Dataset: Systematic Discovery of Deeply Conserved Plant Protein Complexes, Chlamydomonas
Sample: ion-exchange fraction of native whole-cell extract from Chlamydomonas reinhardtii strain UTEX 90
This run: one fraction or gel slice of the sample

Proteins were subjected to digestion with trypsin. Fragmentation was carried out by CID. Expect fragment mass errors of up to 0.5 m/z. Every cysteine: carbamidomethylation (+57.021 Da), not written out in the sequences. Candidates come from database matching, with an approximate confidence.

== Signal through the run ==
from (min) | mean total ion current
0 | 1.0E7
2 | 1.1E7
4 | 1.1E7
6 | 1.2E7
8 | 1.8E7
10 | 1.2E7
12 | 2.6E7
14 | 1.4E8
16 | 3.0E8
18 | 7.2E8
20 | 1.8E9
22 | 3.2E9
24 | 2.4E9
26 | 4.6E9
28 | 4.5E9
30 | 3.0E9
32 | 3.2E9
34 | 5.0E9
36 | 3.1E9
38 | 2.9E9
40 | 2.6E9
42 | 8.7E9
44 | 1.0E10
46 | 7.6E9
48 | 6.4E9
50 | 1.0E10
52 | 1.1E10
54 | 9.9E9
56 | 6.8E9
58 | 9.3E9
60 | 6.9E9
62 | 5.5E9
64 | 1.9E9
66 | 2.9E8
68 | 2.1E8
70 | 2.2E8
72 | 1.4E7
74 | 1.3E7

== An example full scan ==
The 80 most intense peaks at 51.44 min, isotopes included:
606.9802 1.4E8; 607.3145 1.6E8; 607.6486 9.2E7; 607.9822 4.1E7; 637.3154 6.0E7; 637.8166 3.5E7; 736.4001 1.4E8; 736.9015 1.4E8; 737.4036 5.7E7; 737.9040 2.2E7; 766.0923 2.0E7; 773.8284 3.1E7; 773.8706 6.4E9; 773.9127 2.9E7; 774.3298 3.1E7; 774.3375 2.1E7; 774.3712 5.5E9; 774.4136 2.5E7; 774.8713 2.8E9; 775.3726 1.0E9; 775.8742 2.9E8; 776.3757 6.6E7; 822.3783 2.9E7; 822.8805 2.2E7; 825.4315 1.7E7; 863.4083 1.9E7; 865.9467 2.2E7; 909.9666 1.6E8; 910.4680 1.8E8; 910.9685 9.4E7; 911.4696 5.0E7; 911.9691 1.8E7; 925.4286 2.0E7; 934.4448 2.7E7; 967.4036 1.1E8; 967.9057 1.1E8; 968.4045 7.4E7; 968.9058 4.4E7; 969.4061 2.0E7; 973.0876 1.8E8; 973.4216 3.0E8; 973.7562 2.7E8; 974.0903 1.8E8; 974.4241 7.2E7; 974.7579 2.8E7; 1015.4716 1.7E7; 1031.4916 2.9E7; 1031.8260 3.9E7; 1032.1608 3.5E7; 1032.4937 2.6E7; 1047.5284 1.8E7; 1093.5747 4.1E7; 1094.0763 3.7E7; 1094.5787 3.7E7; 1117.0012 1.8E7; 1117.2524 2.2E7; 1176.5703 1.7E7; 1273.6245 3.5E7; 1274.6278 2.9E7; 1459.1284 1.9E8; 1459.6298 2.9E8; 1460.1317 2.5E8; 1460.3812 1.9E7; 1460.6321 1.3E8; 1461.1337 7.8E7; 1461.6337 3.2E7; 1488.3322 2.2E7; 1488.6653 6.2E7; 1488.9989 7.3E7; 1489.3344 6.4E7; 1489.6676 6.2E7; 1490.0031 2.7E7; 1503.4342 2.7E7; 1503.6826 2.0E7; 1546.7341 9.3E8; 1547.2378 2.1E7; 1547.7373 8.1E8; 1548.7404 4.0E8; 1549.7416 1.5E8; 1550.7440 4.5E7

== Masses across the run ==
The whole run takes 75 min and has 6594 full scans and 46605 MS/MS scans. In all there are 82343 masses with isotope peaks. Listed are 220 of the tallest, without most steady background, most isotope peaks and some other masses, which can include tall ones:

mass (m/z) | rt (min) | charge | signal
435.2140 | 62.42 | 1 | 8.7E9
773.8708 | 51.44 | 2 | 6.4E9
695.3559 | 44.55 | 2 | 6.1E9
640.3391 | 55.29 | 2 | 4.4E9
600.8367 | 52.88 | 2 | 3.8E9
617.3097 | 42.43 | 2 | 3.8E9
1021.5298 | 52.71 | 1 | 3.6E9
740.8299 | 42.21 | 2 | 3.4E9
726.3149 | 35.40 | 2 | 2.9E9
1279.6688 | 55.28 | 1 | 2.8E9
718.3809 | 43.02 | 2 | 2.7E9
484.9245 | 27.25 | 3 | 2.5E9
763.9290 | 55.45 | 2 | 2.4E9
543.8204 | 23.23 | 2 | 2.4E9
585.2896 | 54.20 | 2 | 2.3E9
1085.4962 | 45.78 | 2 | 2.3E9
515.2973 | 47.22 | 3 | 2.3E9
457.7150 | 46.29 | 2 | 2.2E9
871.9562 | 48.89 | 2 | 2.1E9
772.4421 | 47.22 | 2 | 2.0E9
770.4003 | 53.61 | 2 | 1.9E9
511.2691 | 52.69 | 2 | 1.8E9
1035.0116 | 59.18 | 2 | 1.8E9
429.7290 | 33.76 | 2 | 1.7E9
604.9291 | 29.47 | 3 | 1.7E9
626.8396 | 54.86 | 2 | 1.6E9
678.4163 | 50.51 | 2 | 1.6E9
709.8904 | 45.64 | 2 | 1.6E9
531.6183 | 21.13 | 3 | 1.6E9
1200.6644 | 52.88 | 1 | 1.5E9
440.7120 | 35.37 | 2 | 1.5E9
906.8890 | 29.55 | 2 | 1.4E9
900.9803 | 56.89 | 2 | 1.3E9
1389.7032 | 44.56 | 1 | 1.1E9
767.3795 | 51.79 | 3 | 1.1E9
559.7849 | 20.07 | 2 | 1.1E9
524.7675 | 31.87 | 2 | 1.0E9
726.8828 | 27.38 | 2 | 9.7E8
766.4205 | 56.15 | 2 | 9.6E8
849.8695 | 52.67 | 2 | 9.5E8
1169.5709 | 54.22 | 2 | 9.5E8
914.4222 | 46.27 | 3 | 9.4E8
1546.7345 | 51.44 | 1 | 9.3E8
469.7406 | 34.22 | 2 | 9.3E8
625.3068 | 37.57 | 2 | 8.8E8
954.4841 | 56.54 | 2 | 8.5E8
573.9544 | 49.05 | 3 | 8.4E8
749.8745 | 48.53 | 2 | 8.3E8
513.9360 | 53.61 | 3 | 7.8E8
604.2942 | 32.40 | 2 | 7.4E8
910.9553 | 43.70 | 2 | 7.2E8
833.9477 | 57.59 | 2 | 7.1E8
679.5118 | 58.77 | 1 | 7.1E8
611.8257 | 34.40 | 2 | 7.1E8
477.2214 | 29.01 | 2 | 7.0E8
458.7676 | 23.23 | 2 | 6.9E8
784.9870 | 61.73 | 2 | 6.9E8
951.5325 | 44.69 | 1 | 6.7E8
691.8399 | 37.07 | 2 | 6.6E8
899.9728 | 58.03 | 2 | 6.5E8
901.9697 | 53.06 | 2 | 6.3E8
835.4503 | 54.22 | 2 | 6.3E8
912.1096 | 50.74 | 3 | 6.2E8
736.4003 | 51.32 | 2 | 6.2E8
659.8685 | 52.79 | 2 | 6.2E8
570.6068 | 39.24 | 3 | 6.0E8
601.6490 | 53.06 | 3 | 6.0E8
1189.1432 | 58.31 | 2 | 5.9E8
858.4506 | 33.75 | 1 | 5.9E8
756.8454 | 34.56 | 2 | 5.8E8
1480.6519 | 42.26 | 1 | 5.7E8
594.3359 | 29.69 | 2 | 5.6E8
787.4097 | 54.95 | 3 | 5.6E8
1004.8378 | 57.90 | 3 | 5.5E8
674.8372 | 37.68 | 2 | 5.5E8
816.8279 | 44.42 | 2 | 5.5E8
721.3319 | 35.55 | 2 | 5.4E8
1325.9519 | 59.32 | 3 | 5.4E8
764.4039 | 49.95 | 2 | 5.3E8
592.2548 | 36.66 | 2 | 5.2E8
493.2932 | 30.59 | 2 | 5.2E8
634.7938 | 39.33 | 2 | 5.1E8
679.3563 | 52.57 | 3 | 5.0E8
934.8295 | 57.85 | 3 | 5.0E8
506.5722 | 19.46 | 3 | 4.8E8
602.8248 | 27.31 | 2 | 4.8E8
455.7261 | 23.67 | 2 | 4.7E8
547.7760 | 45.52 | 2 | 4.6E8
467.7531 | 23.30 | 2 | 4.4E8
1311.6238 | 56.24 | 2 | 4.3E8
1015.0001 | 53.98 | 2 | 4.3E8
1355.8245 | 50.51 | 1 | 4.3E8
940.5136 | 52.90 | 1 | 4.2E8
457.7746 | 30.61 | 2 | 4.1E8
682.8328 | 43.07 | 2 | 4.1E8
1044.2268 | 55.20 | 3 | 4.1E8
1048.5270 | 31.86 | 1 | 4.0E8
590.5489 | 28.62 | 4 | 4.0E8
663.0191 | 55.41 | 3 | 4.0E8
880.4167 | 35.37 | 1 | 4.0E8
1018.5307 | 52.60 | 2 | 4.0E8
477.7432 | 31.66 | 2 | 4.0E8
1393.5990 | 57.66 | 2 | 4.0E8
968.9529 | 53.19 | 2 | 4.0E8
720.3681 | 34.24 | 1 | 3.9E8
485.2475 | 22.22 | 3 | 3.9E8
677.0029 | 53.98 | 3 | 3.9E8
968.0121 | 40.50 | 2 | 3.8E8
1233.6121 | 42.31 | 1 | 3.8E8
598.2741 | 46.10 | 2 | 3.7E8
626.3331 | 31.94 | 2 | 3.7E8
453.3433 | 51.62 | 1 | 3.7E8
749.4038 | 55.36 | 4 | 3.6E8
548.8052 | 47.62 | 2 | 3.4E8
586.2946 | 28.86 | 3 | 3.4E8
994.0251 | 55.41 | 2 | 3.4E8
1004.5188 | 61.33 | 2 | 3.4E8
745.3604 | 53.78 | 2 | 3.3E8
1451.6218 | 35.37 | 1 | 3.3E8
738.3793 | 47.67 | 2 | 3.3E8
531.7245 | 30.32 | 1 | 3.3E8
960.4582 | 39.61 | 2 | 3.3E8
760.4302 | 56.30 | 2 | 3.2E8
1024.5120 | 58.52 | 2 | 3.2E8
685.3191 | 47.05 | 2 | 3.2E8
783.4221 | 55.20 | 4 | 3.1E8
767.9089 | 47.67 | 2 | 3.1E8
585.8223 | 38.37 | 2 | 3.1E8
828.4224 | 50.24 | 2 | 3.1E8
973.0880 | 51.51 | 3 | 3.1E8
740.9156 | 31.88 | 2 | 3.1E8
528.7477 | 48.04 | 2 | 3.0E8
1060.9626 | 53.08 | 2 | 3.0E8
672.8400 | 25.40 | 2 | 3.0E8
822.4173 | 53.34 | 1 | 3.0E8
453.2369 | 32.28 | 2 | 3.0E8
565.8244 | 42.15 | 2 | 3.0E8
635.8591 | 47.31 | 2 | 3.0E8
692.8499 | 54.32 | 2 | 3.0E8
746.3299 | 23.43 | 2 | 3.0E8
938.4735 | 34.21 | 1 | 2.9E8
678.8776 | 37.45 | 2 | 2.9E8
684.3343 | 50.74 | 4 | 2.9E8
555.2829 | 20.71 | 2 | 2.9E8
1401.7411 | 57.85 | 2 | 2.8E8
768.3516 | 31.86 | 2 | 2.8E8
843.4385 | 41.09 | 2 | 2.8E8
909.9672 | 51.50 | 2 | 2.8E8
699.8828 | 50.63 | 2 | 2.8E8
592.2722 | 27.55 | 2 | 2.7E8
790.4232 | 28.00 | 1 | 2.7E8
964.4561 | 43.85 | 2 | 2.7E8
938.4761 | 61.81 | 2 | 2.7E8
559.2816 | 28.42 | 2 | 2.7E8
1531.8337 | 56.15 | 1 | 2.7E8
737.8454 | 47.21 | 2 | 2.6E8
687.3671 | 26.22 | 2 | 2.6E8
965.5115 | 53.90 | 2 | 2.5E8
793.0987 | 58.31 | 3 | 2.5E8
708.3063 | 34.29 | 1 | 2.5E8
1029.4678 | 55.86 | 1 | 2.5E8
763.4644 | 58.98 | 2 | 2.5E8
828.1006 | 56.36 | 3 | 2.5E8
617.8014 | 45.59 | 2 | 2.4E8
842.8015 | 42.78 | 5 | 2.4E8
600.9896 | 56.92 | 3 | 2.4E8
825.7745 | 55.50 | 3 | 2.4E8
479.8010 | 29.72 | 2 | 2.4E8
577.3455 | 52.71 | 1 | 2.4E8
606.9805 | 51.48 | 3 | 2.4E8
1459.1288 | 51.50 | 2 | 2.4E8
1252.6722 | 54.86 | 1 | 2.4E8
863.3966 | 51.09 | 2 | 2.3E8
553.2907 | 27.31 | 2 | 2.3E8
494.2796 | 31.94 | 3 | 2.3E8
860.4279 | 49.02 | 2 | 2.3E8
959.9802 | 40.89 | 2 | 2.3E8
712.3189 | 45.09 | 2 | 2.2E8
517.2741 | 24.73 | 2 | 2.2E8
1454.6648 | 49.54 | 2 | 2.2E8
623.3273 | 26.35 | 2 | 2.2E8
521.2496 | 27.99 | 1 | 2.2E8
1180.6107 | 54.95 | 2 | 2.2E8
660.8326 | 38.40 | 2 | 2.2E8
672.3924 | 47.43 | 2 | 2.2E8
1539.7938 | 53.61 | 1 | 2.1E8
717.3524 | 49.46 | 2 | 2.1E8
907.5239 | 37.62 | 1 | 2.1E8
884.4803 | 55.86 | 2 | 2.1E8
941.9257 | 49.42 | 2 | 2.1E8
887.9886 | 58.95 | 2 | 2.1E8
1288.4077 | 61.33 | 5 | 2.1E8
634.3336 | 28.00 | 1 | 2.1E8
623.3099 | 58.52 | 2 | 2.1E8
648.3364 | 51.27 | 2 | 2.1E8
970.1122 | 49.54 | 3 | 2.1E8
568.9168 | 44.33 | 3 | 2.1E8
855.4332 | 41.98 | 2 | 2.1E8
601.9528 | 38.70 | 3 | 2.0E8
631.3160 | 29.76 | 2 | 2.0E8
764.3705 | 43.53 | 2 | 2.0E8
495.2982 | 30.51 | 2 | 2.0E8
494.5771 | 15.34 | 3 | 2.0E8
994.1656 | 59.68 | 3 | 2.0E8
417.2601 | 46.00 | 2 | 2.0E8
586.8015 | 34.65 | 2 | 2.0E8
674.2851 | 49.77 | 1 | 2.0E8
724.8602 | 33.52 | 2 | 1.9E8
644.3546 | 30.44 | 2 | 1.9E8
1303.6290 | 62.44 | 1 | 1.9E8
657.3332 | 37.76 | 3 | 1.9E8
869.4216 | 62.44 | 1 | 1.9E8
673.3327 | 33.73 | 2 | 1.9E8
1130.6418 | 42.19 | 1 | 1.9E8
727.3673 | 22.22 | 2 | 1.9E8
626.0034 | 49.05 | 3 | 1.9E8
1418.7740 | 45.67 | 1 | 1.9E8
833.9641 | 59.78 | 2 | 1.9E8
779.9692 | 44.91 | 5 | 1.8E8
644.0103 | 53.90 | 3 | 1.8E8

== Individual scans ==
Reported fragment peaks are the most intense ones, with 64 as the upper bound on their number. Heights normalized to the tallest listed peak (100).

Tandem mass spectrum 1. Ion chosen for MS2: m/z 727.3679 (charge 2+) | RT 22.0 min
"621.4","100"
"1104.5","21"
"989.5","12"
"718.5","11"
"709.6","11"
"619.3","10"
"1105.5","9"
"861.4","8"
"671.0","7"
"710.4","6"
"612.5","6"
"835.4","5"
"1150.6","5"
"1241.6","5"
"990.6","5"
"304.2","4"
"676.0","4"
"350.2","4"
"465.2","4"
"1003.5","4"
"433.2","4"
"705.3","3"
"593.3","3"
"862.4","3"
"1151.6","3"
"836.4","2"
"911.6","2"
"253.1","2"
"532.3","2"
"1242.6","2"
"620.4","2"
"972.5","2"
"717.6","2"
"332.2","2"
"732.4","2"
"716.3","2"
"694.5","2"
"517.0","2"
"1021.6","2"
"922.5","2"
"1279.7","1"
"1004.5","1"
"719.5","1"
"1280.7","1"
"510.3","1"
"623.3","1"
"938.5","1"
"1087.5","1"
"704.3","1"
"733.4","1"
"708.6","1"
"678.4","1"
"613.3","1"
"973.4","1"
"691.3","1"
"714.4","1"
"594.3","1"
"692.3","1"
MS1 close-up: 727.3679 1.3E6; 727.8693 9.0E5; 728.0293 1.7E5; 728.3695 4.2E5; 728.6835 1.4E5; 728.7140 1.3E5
Hits:
1) LVHDQELSVEER (prob. 0.99)
Protein: 14-3-3-like protein (P52908)
Fragment annotation: 304.2 = y2, 350.2 = b3, 433.2 = y3, 465.2 = b4, 532.3 = y4, 593.3 = b5, 594.3 = b5 iso1, 619.3 = y5, 620.4 = y5 iso1, 621.4 = y10++, 671.0 = y11++, 705.3 = b6-NH3, 718.5 = p-H2O++, 835.4 = b7, 836.4 = b7 iso1, 861.4 = y7, 862.4 = y7 iso1, 922.5 = b8, 972.5 = y8-NH3, 973.4 = y8-NH3 iso1, 989.5 = y8, 990.6 = y8 iso1, 1003.5 = b9-H2O, 1104.5 = y9, 1105.5 = y9 iso1, 1150.6 = b10, 1151.6 = b10 iso1, 1241.6 = y10, 1242.6 = y10 iso1

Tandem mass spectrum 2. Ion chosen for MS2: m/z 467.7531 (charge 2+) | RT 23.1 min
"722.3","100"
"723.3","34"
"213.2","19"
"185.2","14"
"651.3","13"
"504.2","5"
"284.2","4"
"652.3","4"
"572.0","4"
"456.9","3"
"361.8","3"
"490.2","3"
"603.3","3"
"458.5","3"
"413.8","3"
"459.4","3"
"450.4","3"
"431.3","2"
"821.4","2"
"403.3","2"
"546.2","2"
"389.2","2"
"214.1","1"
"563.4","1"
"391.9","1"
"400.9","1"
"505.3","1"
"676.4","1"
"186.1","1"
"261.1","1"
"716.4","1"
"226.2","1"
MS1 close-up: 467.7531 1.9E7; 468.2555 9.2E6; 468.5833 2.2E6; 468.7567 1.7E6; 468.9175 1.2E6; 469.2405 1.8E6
Hits:
1) LVAFDNQK (prob. 0.99)
Protein: Ribulose bisphosphate carboxylase small subunit, chloroplastic 2 (RBCS2, P08475) (or a close relative)
Fragment annotation: 185.2 = a2, 213.2 = b2, 284.2 = b3, 361.8 = y6++, 389.2 = y3, 431.3 = b4, 504.2 = y4, 505.3 = y4 iso1, 546.2 = b5, 651.3 = y5, 652.3 = y5 iso1, 722.3 = y6, 723.3 = y6 iso1, 821.4 = y7

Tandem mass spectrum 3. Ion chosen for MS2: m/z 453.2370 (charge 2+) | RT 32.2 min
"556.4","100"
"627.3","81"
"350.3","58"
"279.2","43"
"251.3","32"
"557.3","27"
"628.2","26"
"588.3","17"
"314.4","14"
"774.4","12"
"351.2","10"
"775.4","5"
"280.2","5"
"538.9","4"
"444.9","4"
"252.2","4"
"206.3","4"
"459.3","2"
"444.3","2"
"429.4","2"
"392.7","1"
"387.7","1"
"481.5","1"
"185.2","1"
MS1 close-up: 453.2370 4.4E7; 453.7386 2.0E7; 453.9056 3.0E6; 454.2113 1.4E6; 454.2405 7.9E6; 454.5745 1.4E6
Hits:
1) MFAPGNLR (prob. 0.99)
Protein: Sedoheptulose-1,7-bisphosphatase, chloroplastic (CSBP, P46284)
Fragment annotation: 251.3 = a2, 279.2 = b2, 314.4 = y6++, 350.3 = b3, 351.2 = b3 iso1, 444.3 = p-H2O++, 459.3 = y4, 556.4 = y5, 557.3 = y5 iso1, 627.3 = y6, 628.2 = y6 iso1, 774.4 = y7, 775.4 = y7 iso1

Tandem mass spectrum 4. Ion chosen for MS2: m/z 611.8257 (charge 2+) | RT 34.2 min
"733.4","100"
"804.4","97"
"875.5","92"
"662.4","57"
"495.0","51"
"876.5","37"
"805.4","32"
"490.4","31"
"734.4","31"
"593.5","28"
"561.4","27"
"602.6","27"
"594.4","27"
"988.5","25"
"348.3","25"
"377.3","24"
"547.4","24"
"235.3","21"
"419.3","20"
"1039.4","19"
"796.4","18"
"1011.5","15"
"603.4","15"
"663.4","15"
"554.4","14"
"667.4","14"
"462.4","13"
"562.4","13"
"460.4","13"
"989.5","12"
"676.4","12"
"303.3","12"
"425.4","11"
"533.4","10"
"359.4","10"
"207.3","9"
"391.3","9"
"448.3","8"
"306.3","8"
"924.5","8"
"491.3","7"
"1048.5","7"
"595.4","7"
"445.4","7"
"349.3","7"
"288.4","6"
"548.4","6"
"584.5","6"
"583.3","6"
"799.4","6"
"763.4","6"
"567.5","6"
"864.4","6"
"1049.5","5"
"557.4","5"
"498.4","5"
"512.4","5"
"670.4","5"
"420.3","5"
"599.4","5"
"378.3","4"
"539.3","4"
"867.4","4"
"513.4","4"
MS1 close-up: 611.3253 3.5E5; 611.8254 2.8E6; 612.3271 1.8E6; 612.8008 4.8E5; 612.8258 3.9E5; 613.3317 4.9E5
Hits:
1) YAIAAADSTALR (prob. 0.99)
Protein: superoxide dismutase (MSD3, A8J3M8)
Fragment annotation: 207.3 = a2, 235.3 = b2, 288.4 = y2, 348.3 = b3, 359.4 = y3, 391.3 = a4, 419.3 = b4, 420.3 = b4 iso1, 460.4 = y4, 462.4 = a5, 490.4 = b5, 491.3 = b5 iso1, 495.0 = y10++, 533.4 = a6, 547.4 = y5, 548.4 = y5 iso1, 561.4 = b6, 562.4 = b6 iso1, 662.4 = y6, 663.4 = y6 iso1, 676.4 = b7, 733.4 = y7, 734.4 = y7 iso1, 763.4 = b8, 804.4 = y8, 805.4 = y8 iso1, 864.4 = b9, 875.5 = y9, 876.5 = y9 iso1, 988.5 = y10, 989.5 = y10 iso1, 1048.5 = b11, 1049.5 = b11 iso1

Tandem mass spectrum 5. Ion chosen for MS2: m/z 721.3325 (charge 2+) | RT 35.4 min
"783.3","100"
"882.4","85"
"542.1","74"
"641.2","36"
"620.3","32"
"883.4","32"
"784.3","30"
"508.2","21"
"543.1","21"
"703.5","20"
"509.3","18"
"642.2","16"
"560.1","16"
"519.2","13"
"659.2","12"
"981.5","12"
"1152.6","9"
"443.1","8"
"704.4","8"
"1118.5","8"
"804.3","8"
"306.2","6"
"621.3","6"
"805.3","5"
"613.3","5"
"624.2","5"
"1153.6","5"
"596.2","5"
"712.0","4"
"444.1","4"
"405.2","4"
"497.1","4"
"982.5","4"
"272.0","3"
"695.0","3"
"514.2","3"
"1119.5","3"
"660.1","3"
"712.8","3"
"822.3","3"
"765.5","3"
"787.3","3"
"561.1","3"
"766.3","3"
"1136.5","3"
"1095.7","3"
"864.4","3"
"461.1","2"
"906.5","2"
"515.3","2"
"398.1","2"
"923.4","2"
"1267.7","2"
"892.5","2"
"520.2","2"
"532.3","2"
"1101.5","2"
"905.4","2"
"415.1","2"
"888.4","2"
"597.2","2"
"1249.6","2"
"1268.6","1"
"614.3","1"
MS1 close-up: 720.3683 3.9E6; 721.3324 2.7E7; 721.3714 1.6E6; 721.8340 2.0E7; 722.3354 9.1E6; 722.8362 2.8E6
Hits:
1) ECGNVVYTNVMR (prob. 0.99)
Protein: Gbp1p (GBP1, Q39568)
Fragment annotation: 272.0 = b2-H2O, 306.2 = y2, 405.2 = y3, 443.1 = b4-H2O, 461.1 = b4, 519.2 = y4, 520.2 = y4 iso1, 542.1 = b5-H2O, 560.1 = b5, 561.1 = b5 iso1, 620.3 = y5, 621.3 = y5 iso1, 641.2 = b6-H2O, 659.2 = b6, 660.1 = b6 iso1, 765.5 = y6-H2O, 783.3 = y6, 784.3 = y6 iso1, 804.3 = b7-H2O, 822.3 = b7, 864.4 = y7-H2O, 882.4 = y7, 883.4 = y7 iso1, 905.4 = b8-H2O, 906.5 = b8-NH3, 923.4 = b8, 981.5 = y8, 982.5 = y8 iso1, 1118.5 = b10-H2O, 1136.5 = b10, 1152.6 = y10, 1153.6 = y10 iso1, 1249.6 = b11-H2O

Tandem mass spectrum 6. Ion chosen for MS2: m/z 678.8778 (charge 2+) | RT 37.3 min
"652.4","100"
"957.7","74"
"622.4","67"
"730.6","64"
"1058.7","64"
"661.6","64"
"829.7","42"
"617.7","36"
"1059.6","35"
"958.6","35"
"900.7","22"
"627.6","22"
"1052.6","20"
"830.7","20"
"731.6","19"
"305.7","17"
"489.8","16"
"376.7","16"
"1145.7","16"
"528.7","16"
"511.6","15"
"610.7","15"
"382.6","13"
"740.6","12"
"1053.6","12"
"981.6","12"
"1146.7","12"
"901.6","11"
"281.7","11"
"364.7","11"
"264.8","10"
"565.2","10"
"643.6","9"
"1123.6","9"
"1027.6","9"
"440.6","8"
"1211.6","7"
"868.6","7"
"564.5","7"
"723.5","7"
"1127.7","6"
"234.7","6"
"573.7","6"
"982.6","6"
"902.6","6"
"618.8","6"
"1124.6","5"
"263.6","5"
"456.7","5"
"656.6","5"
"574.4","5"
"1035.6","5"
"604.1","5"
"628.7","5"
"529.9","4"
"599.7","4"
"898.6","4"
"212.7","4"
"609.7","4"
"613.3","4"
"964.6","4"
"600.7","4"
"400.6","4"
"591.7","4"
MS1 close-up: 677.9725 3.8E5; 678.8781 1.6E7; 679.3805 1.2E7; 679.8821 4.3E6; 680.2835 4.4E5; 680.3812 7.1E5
Hits:
1) NPSTGAVLQIAASK (prob. 0.99)
Protein: Uncharacterized protein (CHLRE_06g285401v5, A0A2K3DPX1)
Fragment annotation: 573.7 = y12++, 617.7 = y6, 618.8 = y6 iso1, 627.6 = b7, 628.7 = b7 iso1, 723.5 = b8-NH3, 730.6 = y7, 731.6 = y7 iso1, 740.6 = b8, 829.7 = y8, 830.7 = y8 iso1, 868.6 = b9, 900.7 = y9, 901.6 = y9 iso1, 957.7 = y10, 958.6 = y10 iso1, 964.6 = b10-NH3, 981.6 = b10, 982.6 = b10 iso1, 1035.6 = b11-NH3, 1052.6 = b11, 1053.6 = b11 iso1, 1058.7 = y11, 1059.6 = y11 iso1, 1123.6 = b12, 1124.6 = b12 iso1, 1127.7 = y12-H2O, 1145.7 = y12, 1146.7 = y12 iso1

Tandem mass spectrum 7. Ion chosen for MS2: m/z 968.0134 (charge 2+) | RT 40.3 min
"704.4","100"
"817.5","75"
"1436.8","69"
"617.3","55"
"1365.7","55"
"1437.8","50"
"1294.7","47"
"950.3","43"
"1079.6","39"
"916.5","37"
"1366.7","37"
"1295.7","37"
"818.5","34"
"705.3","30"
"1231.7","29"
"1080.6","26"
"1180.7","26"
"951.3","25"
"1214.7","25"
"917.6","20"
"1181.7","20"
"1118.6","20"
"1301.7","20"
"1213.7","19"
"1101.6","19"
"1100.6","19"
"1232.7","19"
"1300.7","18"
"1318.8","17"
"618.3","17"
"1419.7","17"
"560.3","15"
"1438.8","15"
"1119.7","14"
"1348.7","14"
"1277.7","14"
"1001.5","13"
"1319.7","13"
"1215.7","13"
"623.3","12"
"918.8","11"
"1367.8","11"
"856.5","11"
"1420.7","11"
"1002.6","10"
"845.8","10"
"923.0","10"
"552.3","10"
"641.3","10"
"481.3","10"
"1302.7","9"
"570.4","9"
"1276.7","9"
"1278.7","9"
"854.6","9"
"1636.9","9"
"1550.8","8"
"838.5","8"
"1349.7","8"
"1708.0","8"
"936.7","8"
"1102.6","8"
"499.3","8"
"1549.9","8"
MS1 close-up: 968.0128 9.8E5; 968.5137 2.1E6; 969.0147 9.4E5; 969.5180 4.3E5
Hits:
1) VQASIAANTYVISGPSTQK (prob. 0.99)
Protein: Nascent polypeptide-associated complex subunit beta (CHLRE_03g213537v5, A8JBX6)
Fragment annotation: 481.3 = b5-H2O, 499.3 = b5, 552.3 = b6-H2O, 560.3 = y5, 570.4 = b6, 617.3 = y6, 618.3 = y6 iso1, 623.3 = b7-H2O, 641.3 = b7, 704.4 = y7, 705.3 = y7 iso1, 817.5 = y8, 818.5 = y8 iso1, 838.5 = b9-H2O, 854.6 = y17++, 856.5 = b9, 916.5 = y9, 917.6 = y9 iso1, 1001.5 = b10-H2O, 1002.6 = b10-H2O iso1, 1079.6 = y10, 1080.6 = y10 iso1, 1100.6 = b11-H2O, 1101.6 = b11-NH3, 1102.6 = b11-NH3 iso1, 1118.6 = b11, 1119.7 = b11 iso1, 1180.7 = y11, 1181.7 = y11 iso1, 1213.7 = b12-H2O, 1214.7 = b12-NH3, 1215.7 = b12-NH3 iso1, 1231.7 = b12, 1232.7 = b12 iso1, 1276.7 = y12-H2O, 1277.7 = y12-NH3, 1278.7 = y12-NH3 iso1, 1294.7 = y12, 1295.7 = y12 iso1, 1300.7 = b13-H2O, 1301.7 = b13-NH3, 1302.7 = b13-NH3 iso1, 1318.8 = b13, 1319.7 = b13 iso1, 1348.7 = y13-NH3, 1349.7 = y13-NH3 iso1, 1365.7 = y13, 1366.7 = y13 iso1, 1419.7 = y14-NH3, 1420.7 = y14-NH3 iso1, 1436.8 = y14, 1437.8 = y14 iso1, 1549.9 = y15, 1550.8 = y15 iso1, 1636.9 = y16, 1708.0 = y17

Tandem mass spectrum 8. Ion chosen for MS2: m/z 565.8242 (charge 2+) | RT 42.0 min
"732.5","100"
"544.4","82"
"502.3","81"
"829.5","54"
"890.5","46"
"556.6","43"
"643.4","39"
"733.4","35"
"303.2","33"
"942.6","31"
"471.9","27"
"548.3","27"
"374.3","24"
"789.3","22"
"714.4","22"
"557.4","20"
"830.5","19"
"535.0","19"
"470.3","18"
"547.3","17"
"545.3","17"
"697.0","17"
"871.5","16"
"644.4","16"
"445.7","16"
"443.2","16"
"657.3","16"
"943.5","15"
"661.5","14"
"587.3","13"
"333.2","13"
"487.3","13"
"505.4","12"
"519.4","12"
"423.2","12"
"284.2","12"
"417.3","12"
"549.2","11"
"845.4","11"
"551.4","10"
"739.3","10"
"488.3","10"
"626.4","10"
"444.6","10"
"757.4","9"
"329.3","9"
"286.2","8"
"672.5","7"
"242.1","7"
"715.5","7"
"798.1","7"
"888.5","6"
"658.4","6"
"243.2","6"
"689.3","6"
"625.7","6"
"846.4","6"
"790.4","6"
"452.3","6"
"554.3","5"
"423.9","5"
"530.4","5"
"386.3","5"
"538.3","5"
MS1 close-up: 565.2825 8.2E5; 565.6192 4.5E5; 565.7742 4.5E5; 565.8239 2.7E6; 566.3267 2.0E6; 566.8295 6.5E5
Hits:
1) TSIDAVGLNLK (prob. 0.99)
Protein: Vegetative cell wall protein gp1 (GP1, Q9FPQ6)
Fragment annotation: 242.1 = y2-H2O, 284.2 = b3-H2O, 374.3 = y3, 417.3 = b4, 470.3 = b5-H2O or y4-NH3, 471.9 = y9++, 487.3 = y4, 544.4 = y5, 545.3 = y5 iso1, 556.6 = p-H2O++, 587.3 = b6, 626.4 = y6-NH3 or b7-H2O, 643.4 = y6, 714.4 = y7, 715.5 = y7 iso1, 739.3 = b8-H2O, 757.4 = b8, 829.5 = y8, 830.5 = y8 iso1, 871.5 = b9, 942.6 = y9, 943.5 = y9 iso1

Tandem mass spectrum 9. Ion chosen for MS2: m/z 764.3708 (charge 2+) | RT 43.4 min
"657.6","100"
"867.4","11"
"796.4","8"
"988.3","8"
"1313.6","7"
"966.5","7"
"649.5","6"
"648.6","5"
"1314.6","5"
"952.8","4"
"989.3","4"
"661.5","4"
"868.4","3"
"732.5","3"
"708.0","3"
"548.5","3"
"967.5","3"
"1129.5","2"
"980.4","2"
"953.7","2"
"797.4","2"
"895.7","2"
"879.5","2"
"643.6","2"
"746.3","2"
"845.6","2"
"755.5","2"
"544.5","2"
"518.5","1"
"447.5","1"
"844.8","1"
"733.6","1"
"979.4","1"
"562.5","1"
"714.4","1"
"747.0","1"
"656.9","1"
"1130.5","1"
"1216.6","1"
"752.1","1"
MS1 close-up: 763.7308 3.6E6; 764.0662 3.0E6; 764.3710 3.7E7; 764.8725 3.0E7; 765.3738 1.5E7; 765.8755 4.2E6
Hits:
1) ITPSYVAFTDEER (prob. 0.99)
Protein: Uncharacterized protein (CHLRE_02g080700v5, A8I7T8)
Fragment annotation: 649.5 = y5, 657.6 = y11++, 661.5 = b6, 708.0 = y12++, 714.4 = b7-H2O, 732.5 = b7, 733.6 = b7 iso1, 796.4 = y6, 797.4 = y6 iso1, 867.4 = y7, 868.4 = y7 iso1, 879.5 = b8, 966.5 = y8, 967.5 = y8 iso1, 1129.5 = y9, 1130.5 = y9 iso1, 1313.6 = y11, 1314.6 = y11 iso1

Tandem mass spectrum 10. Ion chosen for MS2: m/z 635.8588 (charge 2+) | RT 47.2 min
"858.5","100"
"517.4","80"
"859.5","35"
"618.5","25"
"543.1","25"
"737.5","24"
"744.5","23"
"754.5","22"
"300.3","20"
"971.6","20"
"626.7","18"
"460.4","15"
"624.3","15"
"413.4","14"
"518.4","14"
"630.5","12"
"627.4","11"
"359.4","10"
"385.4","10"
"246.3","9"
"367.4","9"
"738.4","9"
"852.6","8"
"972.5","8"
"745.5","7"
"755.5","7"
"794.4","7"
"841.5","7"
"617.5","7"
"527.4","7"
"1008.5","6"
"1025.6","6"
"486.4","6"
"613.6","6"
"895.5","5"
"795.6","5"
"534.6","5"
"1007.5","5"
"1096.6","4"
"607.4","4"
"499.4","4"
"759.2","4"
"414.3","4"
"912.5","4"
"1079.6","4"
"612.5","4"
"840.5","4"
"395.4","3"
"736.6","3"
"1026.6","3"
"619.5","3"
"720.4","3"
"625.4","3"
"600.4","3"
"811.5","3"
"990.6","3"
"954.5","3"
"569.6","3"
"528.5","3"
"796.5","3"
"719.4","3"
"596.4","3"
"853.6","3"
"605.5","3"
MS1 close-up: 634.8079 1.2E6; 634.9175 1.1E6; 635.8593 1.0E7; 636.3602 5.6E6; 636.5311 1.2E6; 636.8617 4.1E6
Hits:
1) ADLINNLGTIAR (prob. 0.99)
Protein: Histidine kinase/HSP90-like ATPase domain-containing protein (CHLRE_09g386750v5, A8J1U1)
Fragment annotation: 246.3 = y2, 300.3 = b3, 359.4 = y3, 385.4 = a4, 395.4 = b4-H2O, 413.4 = b4, 414.3 = b4 iso1, 460.4 = y4, 486.4 = y9++, 517.4 = y5, 518.4 = y5 iso1, 527.4 = b5, 528.5 = b5 iso1, 543.1 = y10++, 600.4 = y11++, 612.5 = y6-H2O, 624.3 = b6-NH3, 625.4 = b6-NH3 iso1, 630.5 = y6, 736.6 = b7-H2O, 737.5 = b7-NH3, 738.4 = b7-NH3 iso1, 744.5 = y7, 745.5 = y7 iso1, 754.5 = b7, 755.5 = b7 iso1, 794.4 = b8-NH3, 811.5 = b8, 840.5 = y8-H2O, 841.5 = y8-NH3, 858.5 = y8, 859.5 = y8 iso1, 895.5 = b9-NH3, 912.5 = b9, 971.6 = y9, 972.5 = y9 iso1, 1025.6 = b10, 1026.6 = b10 iso1, 1079.6 = b11-NH3, 1096.6 = b11

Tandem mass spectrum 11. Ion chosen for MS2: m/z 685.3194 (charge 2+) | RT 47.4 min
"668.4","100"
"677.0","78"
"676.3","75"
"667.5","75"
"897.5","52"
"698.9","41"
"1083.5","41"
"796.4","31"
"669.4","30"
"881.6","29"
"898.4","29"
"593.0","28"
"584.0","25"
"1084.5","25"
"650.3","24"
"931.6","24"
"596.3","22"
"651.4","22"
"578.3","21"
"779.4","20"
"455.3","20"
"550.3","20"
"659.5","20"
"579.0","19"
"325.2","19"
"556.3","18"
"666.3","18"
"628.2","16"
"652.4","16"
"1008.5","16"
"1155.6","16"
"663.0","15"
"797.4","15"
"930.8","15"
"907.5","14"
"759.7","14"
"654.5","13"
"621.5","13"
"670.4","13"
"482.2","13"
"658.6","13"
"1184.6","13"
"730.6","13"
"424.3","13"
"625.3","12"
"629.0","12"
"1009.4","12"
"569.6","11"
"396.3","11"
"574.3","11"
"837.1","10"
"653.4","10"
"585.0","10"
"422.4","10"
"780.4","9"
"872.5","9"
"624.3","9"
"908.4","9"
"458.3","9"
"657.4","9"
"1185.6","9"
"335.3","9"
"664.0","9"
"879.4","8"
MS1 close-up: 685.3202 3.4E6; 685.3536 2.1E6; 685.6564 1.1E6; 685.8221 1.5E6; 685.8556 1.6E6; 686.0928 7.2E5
Hits:
1) NATWTLSNFCR (prob. 0.99)
Protein: Importin subunit alpha (CHLRE_04g215850v5, A8J9Q1)
Fragment annotation: 335.3 = y2, 455.3 = b4-H2O, 482.2 = y3, 556.3 = b5-H2O, 574.3 = b5, 578.3 = y4-H2O, 593.0 = y9++, 596.3 = y4, 666.3 = y5-NH3, 676.3 = p-H2O++, 779.4 = y6-NH3, 780.4 = y6-NH3 iso1, 796.4 = y6, 797.4 = y6 iso1, 879.4 = y7-H2O, 897.5 = y7, 898.4 = y7 iso1, 1083.5 = y8, 1084.5 = y8 iso1, 1184.6 = y9, 1185.6 = y9 iso1

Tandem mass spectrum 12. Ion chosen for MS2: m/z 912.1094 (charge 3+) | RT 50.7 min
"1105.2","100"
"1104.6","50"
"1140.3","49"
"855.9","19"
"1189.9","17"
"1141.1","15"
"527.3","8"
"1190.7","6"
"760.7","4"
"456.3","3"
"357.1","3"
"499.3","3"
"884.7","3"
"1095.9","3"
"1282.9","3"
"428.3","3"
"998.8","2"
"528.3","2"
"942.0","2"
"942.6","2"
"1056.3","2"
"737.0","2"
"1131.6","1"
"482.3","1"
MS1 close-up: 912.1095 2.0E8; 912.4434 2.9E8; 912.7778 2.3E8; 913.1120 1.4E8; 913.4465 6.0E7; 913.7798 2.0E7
Hits:
1) GIWVAPDIDNPDYVHDDKLYNFK (prob. 0.90)
Protein: Calreticulin (Q9STD3)
Fragment annotation: 357.1 = b3, 428.3 = a4, 456.3 = b4, 499.3 = a5, 527.3 = b5, 528.3 = b5 iso1, 760.7 = y19+++, 855.9 = y21+++, 884.7 = y14++, 998.8 = y16++, 1104.6 = y18++, 1140.3 = y19++, 1189.9 = y20++, 1282.9 = y21++

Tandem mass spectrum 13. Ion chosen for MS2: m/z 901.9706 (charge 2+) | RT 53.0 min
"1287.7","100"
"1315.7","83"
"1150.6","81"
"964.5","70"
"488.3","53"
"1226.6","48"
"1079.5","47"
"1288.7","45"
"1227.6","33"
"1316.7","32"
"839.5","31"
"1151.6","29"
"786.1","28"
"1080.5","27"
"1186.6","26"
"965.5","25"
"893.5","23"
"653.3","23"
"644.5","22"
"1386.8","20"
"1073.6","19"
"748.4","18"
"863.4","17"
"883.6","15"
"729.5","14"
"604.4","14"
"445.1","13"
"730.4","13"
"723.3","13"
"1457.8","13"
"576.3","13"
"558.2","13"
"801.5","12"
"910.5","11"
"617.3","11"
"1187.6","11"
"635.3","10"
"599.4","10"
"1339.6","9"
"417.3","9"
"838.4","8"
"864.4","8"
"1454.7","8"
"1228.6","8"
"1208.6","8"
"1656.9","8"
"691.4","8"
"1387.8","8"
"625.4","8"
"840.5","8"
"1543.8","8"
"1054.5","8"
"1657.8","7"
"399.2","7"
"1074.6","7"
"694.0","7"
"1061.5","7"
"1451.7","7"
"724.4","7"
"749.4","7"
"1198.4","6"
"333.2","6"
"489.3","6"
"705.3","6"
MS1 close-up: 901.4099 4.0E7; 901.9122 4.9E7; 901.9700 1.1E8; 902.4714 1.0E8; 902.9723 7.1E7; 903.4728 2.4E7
Hits:
1) TMIAVHWAYLEPMLK (prob. 0.99)
Protein: Fe-assimilating protein 1 (h43, Q9LD42)
Fragment annotation: 399.2 = b4-H2O, 417.3 = b4, 488.3 = y4, 489.3 = y4 iso1, 599.4 = y5-H2O, 617.3 = y5, 625.4 = a6, 635.3 = b6-H2O, 644.5 = y10++, 653.3 = b6, 694.0 = y11++, 729.5 = y12++, 786.1 = y13++, 839.5 = b7, 840.5 = b7 iso1, 893.5 = y7, 910.5 = b8, 964.5 = y8, 965.5 = y8 iso1, 1073.6 = b9, 1074.6 = b9 iso1, 1150.6 = y9, 1151.6 = y9 iso1, 1186.6 = b10, 1187.6 = b10 iso1, 1287.7 = y10, 1288.7 = y10 iso1, 1315.7 = b11, 1316.7 = b11 iso1, 1386.8 = y11, 1387.8 = y11 iso1, 1457.8 = y12, 1543.8 = b13, 1656.9 = b14, 1657.8 = b14 iso1

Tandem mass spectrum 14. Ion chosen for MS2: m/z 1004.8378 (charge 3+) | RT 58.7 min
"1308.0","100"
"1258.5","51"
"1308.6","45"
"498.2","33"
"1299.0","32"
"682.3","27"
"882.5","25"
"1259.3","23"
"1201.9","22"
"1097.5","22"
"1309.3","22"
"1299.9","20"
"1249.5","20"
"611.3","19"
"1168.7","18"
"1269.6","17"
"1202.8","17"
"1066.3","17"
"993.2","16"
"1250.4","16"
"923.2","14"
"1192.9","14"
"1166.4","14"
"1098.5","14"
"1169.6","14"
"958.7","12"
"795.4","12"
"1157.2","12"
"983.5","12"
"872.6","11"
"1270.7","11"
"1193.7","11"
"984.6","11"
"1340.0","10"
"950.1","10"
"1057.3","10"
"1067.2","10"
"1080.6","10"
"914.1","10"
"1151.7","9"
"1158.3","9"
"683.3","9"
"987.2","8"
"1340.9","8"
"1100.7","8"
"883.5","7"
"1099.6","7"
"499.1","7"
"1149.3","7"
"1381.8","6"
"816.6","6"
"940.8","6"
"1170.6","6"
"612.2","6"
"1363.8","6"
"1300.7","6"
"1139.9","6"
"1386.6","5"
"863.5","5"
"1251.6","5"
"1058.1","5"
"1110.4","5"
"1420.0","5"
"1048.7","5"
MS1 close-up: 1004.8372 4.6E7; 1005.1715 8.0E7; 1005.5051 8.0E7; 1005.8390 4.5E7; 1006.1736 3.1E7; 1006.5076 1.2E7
Hits:
1) ELGVPIIMHDYLTGGFTANTSLAIYCR (prob. 0.99)
Protein: Ribulose bisphosphate carboxylase large chain (rbcL, P00877)
Fragment annotation: 498.2 = y3, 499.1 = y3 iso1, 611.3 = y4, 612.2 = y4 iso1, 682.3 = y5, 683.3 = y5 iso1, 795.4 = y6, 816.6 = y15++, 863.5 = b16-H2O++, 872.6 = b16++, 882.5 = y7, 883.5 = y7 iso1, 914.1 = b17-H2O++, 923.2 = b17++, 958.7 = b18++, 983.5 = y8, 1066.3 = b20++, 1080.6 = y19++ or y9-NH3, 1097.5 = y9, 1098.5 = y9 iso1, 1100.7 = b21-H2O++, 1157.2 = b22-H2O++, 1166.4 = b22++, 1168.7 = y10, 1169.6 = y10 iso1, 1201.9 = b23++, 1258.5 = b24++, 1269.6 = y11, 1270.7 = y11 iso1, 1308.0 = y23++, 1363.8 = b12-H2O, 1381.8 = b12, 1420.0 = b26++

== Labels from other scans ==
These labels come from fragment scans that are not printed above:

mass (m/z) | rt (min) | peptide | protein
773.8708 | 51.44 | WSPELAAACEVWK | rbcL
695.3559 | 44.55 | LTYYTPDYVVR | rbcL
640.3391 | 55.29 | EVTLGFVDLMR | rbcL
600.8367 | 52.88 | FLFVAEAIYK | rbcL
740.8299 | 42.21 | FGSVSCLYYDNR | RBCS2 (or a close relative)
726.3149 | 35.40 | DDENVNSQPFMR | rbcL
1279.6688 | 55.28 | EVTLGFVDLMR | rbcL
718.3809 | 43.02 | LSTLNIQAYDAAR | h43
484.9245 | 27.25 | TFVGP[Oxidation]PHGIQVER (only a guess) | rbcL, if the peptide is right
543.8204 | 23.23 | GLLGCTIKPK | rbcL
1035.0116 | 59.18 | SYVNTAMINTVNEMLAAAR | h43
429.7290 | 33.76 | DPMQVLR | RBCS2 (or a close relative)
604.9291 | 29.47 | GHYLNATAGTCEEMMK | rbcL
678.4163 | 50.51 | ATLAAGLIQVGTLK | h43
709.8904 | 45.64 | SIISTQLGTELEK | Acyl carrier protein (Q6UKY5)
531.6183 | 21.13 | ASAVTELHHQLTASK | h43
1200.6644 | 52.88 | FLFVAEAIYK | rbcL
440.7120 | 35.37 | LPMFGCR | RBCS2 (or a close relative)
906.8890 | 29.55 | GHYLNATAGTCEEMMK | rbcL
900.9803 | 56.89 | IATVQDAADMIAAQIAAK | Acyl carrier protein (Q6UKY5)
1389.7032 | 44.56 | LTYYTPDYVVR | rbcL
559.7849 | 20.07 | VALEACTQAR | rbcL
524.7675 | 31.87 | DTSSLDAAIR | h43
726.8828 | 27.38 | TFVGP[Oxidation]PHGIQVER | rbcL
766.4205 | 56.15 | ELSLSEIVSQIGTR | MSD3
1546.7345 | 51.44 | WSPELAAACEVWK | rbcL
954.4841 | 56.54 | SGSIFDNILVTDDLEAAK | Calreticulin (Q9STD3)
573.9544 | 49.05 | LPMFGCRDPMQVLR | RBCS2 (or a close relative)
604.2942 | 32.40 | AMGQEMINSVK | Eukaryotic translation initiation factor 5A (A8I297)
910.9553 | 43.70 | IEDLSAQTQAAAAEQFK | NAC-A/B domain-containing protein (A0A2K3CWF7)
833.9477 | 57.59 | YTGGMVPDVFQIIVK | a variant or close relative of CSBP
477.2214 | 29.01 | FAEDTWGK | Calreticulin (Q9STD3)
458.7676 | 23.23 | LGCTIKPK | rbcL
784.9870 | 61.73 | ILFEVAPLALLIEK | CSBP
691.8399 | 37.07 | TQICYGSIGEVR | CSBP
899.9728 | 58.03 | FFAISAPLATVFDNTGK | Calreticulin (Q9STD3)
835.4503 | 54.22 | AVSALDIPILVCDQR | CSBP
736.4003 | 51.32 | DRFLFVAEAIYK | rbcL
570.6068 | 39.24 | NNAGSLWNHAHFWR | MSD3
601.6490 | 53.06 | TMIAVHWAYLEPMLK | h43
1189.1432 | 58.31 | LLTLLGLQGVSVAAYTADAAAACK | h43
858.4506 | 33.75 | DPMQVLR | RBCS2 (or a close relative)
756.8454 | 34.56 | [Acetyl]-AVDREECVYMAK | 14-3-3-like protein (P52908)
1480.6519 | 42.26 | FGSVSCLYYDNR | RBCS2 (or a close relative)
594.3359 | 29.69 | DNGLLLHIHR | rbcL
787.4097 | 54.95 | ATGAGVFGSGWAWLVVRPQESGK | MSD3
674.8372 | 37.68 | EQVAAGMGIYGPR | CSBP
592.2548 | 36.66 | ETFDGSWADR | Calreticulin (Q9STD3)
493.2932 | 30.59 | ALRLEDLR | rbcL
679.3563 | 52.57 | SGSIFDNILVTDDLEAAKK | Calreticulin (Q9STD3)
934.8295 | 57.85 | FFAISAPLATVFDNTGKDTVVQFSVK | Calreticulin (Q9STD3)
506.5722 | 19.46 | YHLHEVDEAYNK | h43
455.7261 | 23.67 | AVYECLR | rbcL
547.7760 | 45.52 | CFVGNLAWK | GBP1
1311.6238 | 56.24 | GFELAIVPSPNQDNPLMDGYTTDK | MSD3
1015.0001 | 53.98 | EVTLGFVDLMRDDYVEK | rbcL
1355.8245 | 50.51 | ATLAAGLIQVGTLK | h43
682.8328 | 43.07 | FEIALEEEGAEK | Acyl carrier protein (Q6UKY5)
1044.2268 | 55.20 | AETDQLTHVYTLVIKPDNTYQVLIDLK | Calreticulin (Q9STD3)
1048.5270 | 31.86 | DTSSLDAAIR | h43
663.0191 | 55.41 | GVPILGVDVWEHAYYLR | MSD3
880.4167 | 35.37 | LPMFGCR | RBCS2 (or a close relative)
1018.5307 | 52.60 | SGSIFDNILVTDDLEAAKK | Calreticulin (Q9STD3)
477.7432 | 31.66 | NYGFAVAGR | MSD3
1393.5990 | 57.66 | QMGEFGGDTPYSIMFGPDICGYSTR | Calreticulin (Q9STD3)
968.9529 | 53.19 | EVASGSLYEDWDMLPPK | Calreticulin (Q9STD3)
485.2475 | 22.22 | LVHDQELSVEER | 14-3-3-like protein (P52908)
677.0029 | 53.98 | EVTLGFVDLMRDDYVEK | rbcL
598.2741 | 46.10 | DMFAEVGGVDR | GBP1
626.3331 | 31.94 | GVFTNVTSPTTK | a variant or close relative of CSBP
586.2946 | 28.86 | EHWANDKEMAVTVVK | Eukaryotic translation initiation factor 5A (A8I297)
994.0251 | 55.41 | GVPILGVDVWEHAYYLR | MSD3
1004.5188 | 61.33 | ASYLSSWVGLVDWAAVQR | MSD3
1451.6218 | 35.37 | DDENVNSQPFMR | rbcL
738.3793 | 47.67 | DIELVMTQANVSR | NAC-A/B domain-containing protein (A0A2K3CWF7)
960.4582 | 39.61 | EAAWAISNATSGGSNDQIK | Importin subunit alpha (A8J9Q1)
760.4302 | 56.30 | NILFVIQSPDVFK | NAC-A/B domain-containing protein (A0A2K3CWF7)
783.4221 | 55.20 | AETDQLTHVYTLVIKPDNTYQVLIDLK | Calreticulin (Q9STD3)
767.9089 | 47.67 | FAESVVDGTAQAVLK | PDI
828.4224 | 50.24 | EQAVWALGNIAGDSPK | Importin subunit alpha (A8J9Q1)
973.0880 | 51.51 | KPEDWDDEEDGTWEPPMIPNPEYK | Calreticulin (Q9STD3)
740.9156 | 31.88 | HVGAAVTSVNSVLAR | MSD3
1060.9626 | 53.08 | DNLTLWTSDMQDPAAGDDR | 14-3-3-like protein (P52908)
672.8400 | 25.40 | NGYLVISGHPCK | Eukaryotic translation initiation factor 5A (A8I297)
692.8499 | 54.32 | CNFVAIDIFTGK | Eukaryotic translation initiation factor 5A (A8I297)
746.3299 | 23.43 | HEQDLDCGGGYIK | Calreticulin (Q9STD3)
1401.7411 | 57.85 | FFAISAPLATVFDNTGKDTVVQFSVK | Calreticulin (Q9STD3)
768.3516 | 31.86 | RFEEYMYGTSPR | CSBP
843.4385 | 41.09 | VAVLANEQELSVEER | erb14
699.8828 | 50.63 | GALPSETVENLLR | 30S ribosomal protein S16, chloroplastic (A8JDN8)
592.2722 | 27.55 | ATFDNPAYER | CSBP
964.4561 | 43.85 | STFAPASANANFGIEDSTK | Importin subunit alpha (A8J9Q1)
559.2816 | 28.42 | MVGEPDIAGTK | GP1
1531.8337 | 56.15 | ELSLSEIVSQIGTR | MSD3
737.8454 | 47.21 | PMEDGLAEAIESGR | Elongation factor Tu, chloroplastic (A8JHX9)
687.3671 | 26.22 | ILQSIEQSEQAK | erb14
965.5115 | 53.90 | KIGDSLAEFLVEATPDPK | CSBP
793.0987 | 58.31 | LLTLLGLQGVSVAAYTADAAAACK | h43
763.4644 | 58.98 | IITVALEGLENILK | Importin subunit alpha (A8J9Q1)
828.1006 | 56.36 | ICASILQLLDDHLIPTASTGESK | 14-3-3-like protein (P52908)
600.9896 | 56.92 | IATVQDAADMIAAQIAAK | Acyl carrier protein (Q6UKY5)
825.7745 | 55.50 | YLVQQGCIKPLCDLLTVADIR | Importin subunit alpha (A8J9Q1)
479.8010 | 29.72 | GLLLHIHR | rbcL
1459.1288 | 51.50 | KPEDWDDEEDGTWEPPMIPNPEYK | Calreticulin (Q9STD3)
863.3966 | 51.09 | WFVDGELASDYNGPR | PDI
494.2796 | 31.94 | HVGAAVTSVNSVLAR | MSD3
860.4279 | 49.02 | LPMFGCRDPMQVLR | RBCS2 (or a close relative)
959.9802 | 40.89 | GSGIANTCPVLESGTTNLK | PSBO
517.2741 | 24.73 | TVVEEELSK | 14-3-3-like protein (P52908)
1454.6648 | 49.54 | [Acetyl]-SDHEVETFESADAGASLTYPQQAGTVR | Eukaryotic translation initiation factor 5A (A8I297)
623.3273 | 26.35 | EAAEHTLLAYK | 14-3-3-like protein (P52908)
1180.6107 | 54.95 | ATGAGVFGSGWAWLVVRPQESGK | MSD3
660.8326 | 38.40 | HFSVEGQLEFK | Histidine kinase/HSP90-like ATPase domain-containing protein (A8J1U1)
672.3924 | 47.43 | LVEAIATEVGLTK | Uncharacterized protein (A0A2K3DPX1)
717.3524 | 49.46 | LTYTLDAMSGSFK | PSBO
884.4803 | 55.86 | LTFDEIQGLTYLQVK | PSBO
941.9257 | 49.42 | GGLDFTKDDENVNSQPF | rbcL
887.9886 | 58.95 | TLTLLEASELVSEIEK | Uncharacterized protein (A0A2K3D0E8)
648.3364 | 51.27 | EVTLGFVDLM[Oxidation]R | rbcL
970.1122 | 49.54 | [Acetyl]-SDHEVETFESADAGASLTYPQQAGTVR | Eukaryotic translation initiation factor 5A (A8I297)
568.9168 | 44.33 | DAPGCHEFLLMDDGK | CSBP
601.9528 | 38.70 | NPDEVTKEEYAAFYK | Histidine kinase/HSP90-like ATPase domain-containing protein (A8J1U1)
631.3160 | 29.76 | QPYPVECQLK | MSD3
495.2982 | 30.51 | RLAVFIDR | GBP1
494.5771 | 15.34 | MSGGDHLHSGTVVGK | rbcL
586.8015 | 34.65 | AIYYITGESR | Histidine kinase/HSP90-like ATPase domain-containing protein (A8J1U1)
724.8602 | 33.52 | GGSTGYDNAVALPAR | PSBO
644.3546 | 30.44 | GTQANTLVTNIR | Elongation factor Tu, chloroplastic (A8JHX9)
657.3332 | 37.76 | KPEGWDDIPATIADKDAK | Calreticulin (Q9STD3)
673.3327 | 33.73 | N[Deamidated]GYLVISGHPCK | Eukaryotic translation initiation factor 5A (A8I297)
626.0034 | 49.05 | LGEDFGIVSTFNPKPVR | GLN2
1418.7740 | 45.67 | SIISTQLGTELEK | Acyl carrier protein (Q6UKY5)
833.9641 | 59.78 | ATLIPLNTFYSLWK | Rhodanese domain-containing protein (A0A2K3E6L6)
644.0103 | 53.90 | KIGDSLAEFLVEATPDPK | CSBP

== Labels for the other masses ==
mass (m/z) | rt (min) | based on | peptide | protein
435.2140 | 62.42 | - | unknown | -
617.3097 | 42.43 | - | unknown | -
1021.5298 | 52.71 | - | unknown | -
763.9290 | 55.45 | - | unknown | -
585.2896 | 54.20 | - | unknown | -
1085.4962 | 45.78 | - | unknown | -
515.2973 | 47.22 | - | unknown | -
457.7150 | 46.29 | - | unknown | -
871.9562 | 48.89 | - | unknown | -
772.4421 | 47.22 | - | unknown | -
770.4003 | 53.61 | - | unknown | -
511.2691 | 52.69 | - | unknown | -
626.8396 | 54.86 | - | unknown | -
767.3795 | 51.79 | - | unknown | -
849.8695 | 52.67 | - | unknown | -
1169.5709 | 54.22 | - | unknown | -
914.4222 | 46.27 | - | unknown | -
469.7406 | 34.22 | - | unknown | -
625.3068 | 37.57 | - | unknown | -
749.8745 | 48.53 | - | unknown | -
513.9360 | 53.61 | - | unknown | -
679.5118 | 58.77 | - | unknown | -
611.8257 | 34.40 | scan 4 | YAIAAADSTALR | MSD3
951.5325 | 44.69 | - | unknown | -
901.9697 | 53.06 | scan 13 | TMIAVHWAYLEPMLK | h43
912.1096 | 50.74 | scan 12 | GIWVAPDIDNPDYVHDDKLYNFK | Calreticulin (Q9STD3)
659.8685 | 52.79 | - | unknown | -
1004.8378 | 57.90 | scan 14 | ELGVPIIMHDYLTGGFTANTSLAIYCR | rbcL
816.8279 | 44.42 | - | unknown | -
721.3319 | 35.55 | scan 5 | ECGNVVYTNVMR | GBP1
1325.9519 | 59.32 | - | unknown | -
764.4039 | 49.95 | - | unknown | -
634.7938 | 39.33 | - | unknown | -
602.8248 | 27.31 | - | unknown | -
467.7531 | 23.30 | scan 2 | LVAFDNQK | RBCS2 (or a close relative)
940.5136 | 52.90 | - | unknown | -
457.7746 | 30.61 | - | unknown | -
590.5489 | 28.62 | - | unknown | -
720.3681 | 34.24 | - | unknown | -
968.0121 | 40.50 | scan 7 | VQASIAANTYVISGPSTQK | Nascent polypeptide-associated complex subunit beta (A8JBX6)
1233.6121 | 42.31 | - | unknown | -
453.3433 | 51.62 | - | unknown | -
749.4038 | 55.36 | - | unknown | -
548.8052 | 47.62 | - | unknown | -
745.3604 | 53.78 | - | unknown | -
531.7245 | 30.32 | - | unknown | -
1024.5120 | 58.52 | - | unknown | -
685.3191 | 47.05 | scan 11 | NATWTLSNFCR | Importin subunit alpha (A8J9Q1)
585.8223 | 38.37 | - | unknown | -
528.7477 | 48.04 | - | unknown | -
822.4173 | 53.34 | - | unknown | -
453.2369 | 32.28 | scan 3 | MFAPGNLR | CSBP
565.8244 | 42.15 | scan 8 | TSIDAVGLNLK | GP1
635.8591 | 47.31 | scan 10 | ADLINNLGTIAR | Histidine kinase/HSP90-like ATPase domain-containing protein (A8J1U1)
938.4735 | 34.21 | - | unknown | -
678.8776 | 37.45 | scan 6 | NPSTGAVLQIAASK | Uncharacterized protein (A0A2K3DPX1)
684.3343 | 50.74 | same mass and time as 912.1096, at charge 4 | GIWVAPDIDNPDYVHDDKLYNFK | Calreticulin (Q9STD3)
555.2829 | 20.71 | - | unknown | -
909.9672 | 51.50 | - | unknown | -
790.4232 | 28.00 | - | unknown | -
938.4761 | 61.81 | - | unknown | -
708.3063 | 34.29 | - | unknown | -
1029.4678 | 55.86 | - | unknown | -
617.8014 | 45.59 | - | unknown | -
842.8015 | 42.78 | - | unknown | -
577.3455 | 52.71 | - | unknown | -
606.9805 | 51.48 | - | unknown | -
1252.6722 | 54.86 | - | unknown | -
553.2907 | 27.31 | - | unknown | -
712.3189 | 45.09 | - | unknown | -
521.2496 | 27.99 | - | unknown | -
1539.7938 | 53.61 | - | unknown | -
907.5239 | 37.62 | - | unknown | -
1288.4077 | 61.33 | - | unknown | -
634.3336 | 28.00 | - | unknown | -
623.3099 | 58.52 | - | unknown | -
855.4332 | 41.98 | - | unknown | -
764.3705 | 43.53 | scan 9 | ITPSYVAFTDEER | Uncharacterized protein (A8I7T8)
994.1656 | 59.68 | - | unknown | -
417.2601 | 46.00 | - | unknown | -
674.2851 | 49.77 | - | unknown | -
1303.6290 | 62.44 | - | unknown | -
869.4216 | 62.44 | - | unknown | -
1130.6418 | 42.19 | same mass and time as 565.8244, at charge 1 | TSIDAVGLNLK | GP1
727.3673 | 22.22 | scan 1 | LVHDQELSVEER | 14-3-3-like protein (P52908)
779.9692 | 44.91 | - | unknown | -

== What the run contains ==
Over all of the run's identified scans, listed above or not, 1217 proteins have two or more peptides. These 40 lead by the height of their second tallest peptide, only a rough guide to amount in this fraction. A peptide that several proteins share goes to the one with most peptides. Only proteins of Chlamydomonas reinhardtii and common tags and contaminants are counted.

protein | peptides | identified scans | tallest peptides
Ribulose bisphosphate carboxylase large chain (rbcL, P00877) | 103 | 321 | 6.4E9 6.1E9 4.4E9
Fe-assimilating protein 1 (h43, Q9LD42) | 50 | 102 | 2.7E9 1.8E9 1.6E9
Ribulose bisphosphate carboxylase small subunit, chloroplastic 2 (RBCS2, P08475) | 23 | 61 | 3.4E9 1.7E9 1.5E9
Acyl carrier protein (CHLRE_13g577100v5, Q6UKY5) | 7 | 13 | 1.6E9 1.3E9 4.1E8
superoxide dismutase (MSD3, A8J3M8) | 32 | 57 | 9.6E8 7.1E8 6.0E8
Calreticulin (Q9STD3) | 79 | 124 | 8.5E8 7.0E8 6.5E8
Sedoheptulose-1,7-bisphosphatase, chloroplastic (CSBP, P46284) | 28 | 58 | 7.1E8 6.9E8 6.6E8
Gbp1p (GBP1, Q39568) | 26 | 44 | 5.4E8 4.6E8 3.7E8
14-3-3-like protein (P52908) | 36 | 68 | 5.8E8 3.9E8 3.0E8
Eukaryotic translation initiation factor 5A (CHLRE_02g097400v5, A8I297) | 21 | 48 | 7.4E8 3.4E8 3.0E8
NAC-A/B domain-containing protein (CHLRE_15g635600v5, A0A2K3CWF7) | 10 | 23 | 7.2E8 3.3E8 3.2E8
Importin subunit alpha (CHLRE_04g215850v5, A8J9Q1) | 42 | 62 | 3.3E8 3.2E8 3.1E8
Vegetative cell wall protein gp1 (GP1, Q9FPQ6) | 9 | 12 | 3.0E8 2.7E8 1.4E8
14-3-3-like protein (erb14, Q7X7A7) | 26 | 43 | 2.8E8 2.6E8 1.8E8
Protein disulfide-isomerase (PDI, O48949) | 46 | 73 | 3.1E8 2.3E8 1.7E8
Histidine kinase/HSP90-like ATPase domain-containing protein (CHLRE_09g386750v5, A8J1U1) | 59 | 100 | 3.0E8 2.2E8 2.0E8
Uncharacterized protein (CHLRE_06g285401v5, A0A2K3DPX1) | 23 | 31 | 2.9E8 2.2E8 9.7E7
Oxygen-evolving enhancer protein 1, chloroplastic (PSBO, P12853) | 21 | 31 | 2.3E8 2.1E8 2.1E8
Elongation factor Tu, chloroplastic (CHLRE_12g516200v5, A8JHX9) | 65 | 121 | 2.6E8 1.9E8 1.4E8
pyruvate, phosphate dikinase (CHLRE_17g734548v5, A0A2K3CR97) | 52 | 78 | 1.7E8 1.7E8 1.5E8
Uncharacterized protein (CHLRE_02g080700v5, A8I7T8) | 45 | 76 | 2.0E8 1.6E8 1.4E8
Rhodanese domain-containing protein (CHLRE_01g028950v5, A0A2K3E6L6) | 12 | 18 | 1.9E8 1.6E8 9.8E7
Glutamine synthetase, chloroplastic (GLN2, Q42689) | 31 | 50 | 1.9E8 1.5E8 1.4E8
KOW domain-containing protein (CHLRE_16g652550v5, A8J9D9) | 13 | 21 | 1.8E8 1.5E8 1.5E7
Elongation factor Tu, chloroplastic (CHLRE_12g498600v5, A0A2K3D3E1) | 38 | 59 | 1.7E8 1.4E8 7.1E7
Nascent polypeptide-associated complex subunit beta (CHLRE_03g213537v5, A8JBX6) | 18 | 27 | 3.8E8 1.3E8 9.2E7
Uncharacterized protein (CHLRE_10g421300v5, A0A2K3D970) | 24 | 38 | 1.3E8 1.2E8 1.1E8
30S ribosomal protein S16, chloroplastic (CHLRE_12g494450v5, A8JDN8) | 12 | 14 | 2.8E8 1.2E8 1.9E7
Carbamoyl phosphate synthase arginine-specific large chain, chloroplastic (CHLRE_08g358580v5, A0A2K3DGA4) | 55 | 86 | 1.3E8 1.1E8 9.4E7
Peptidase C1A papain C-terminal domain-containing protein (CHLRE_01g010832v5, A0A2K3E5G0) | 21 | 26 | 1.5E8 1.1E8 1.0E8
RNA helicase (CHLRE_03g199647v5, A0A2K3DZM1) | 34 | 57 | 1.1E8 9.3E7 5.8E7
phosphoglucomutase (alpha-D-glucose-1,6-bisphosphate-dependent) (CHLRE_03g144707v5, A0A2K3DV69) | 15 | 26 | 1.7E8 9.3E7 8.1E7
Uncharacterized protein (CHLRE_13g581650v5, A0A2K3D0E8) | 10 | 19 | 2.1E8 8.5E7 7.7E7
RNA helicase (CHLRE_06g298650v5, A0A2K3DQS2) | 24 | 33 | 8.4E7 8.4E7 5.5E7
Calvin cycle protein CP12, chloroplastic (CP12, A6Q0K5) | 5 | 6 | 1.2E8 8.4E7 3.1E6
Vacuolar proton pump subunit B (CHLRE_02g076350v5, A8IA45) | 30 | 41 | 1.0E8 8.1E7 7.7E7
Peroxiredoxin (CHLRE_02g114600v5, A8I2V3) | 9 | 11 | 8.2E7 8.1E7 6.9E7
ATP synthase subunit beta, chloroplastic (atpB, P06541) | 35 | 50 | 1.1E8 8.0E7 7.4E7
fructose-bisphosphatase (CHLRE_12g510650v5, A8IKQ0) | 25 | 44 | 1.4E8 7.9E7 6.1E7
SRCR domain-containing protein (CHLRE_10g458800v5, A8I0W3) | 6 | 6 | 8.1E7 7.8E7 5.3E7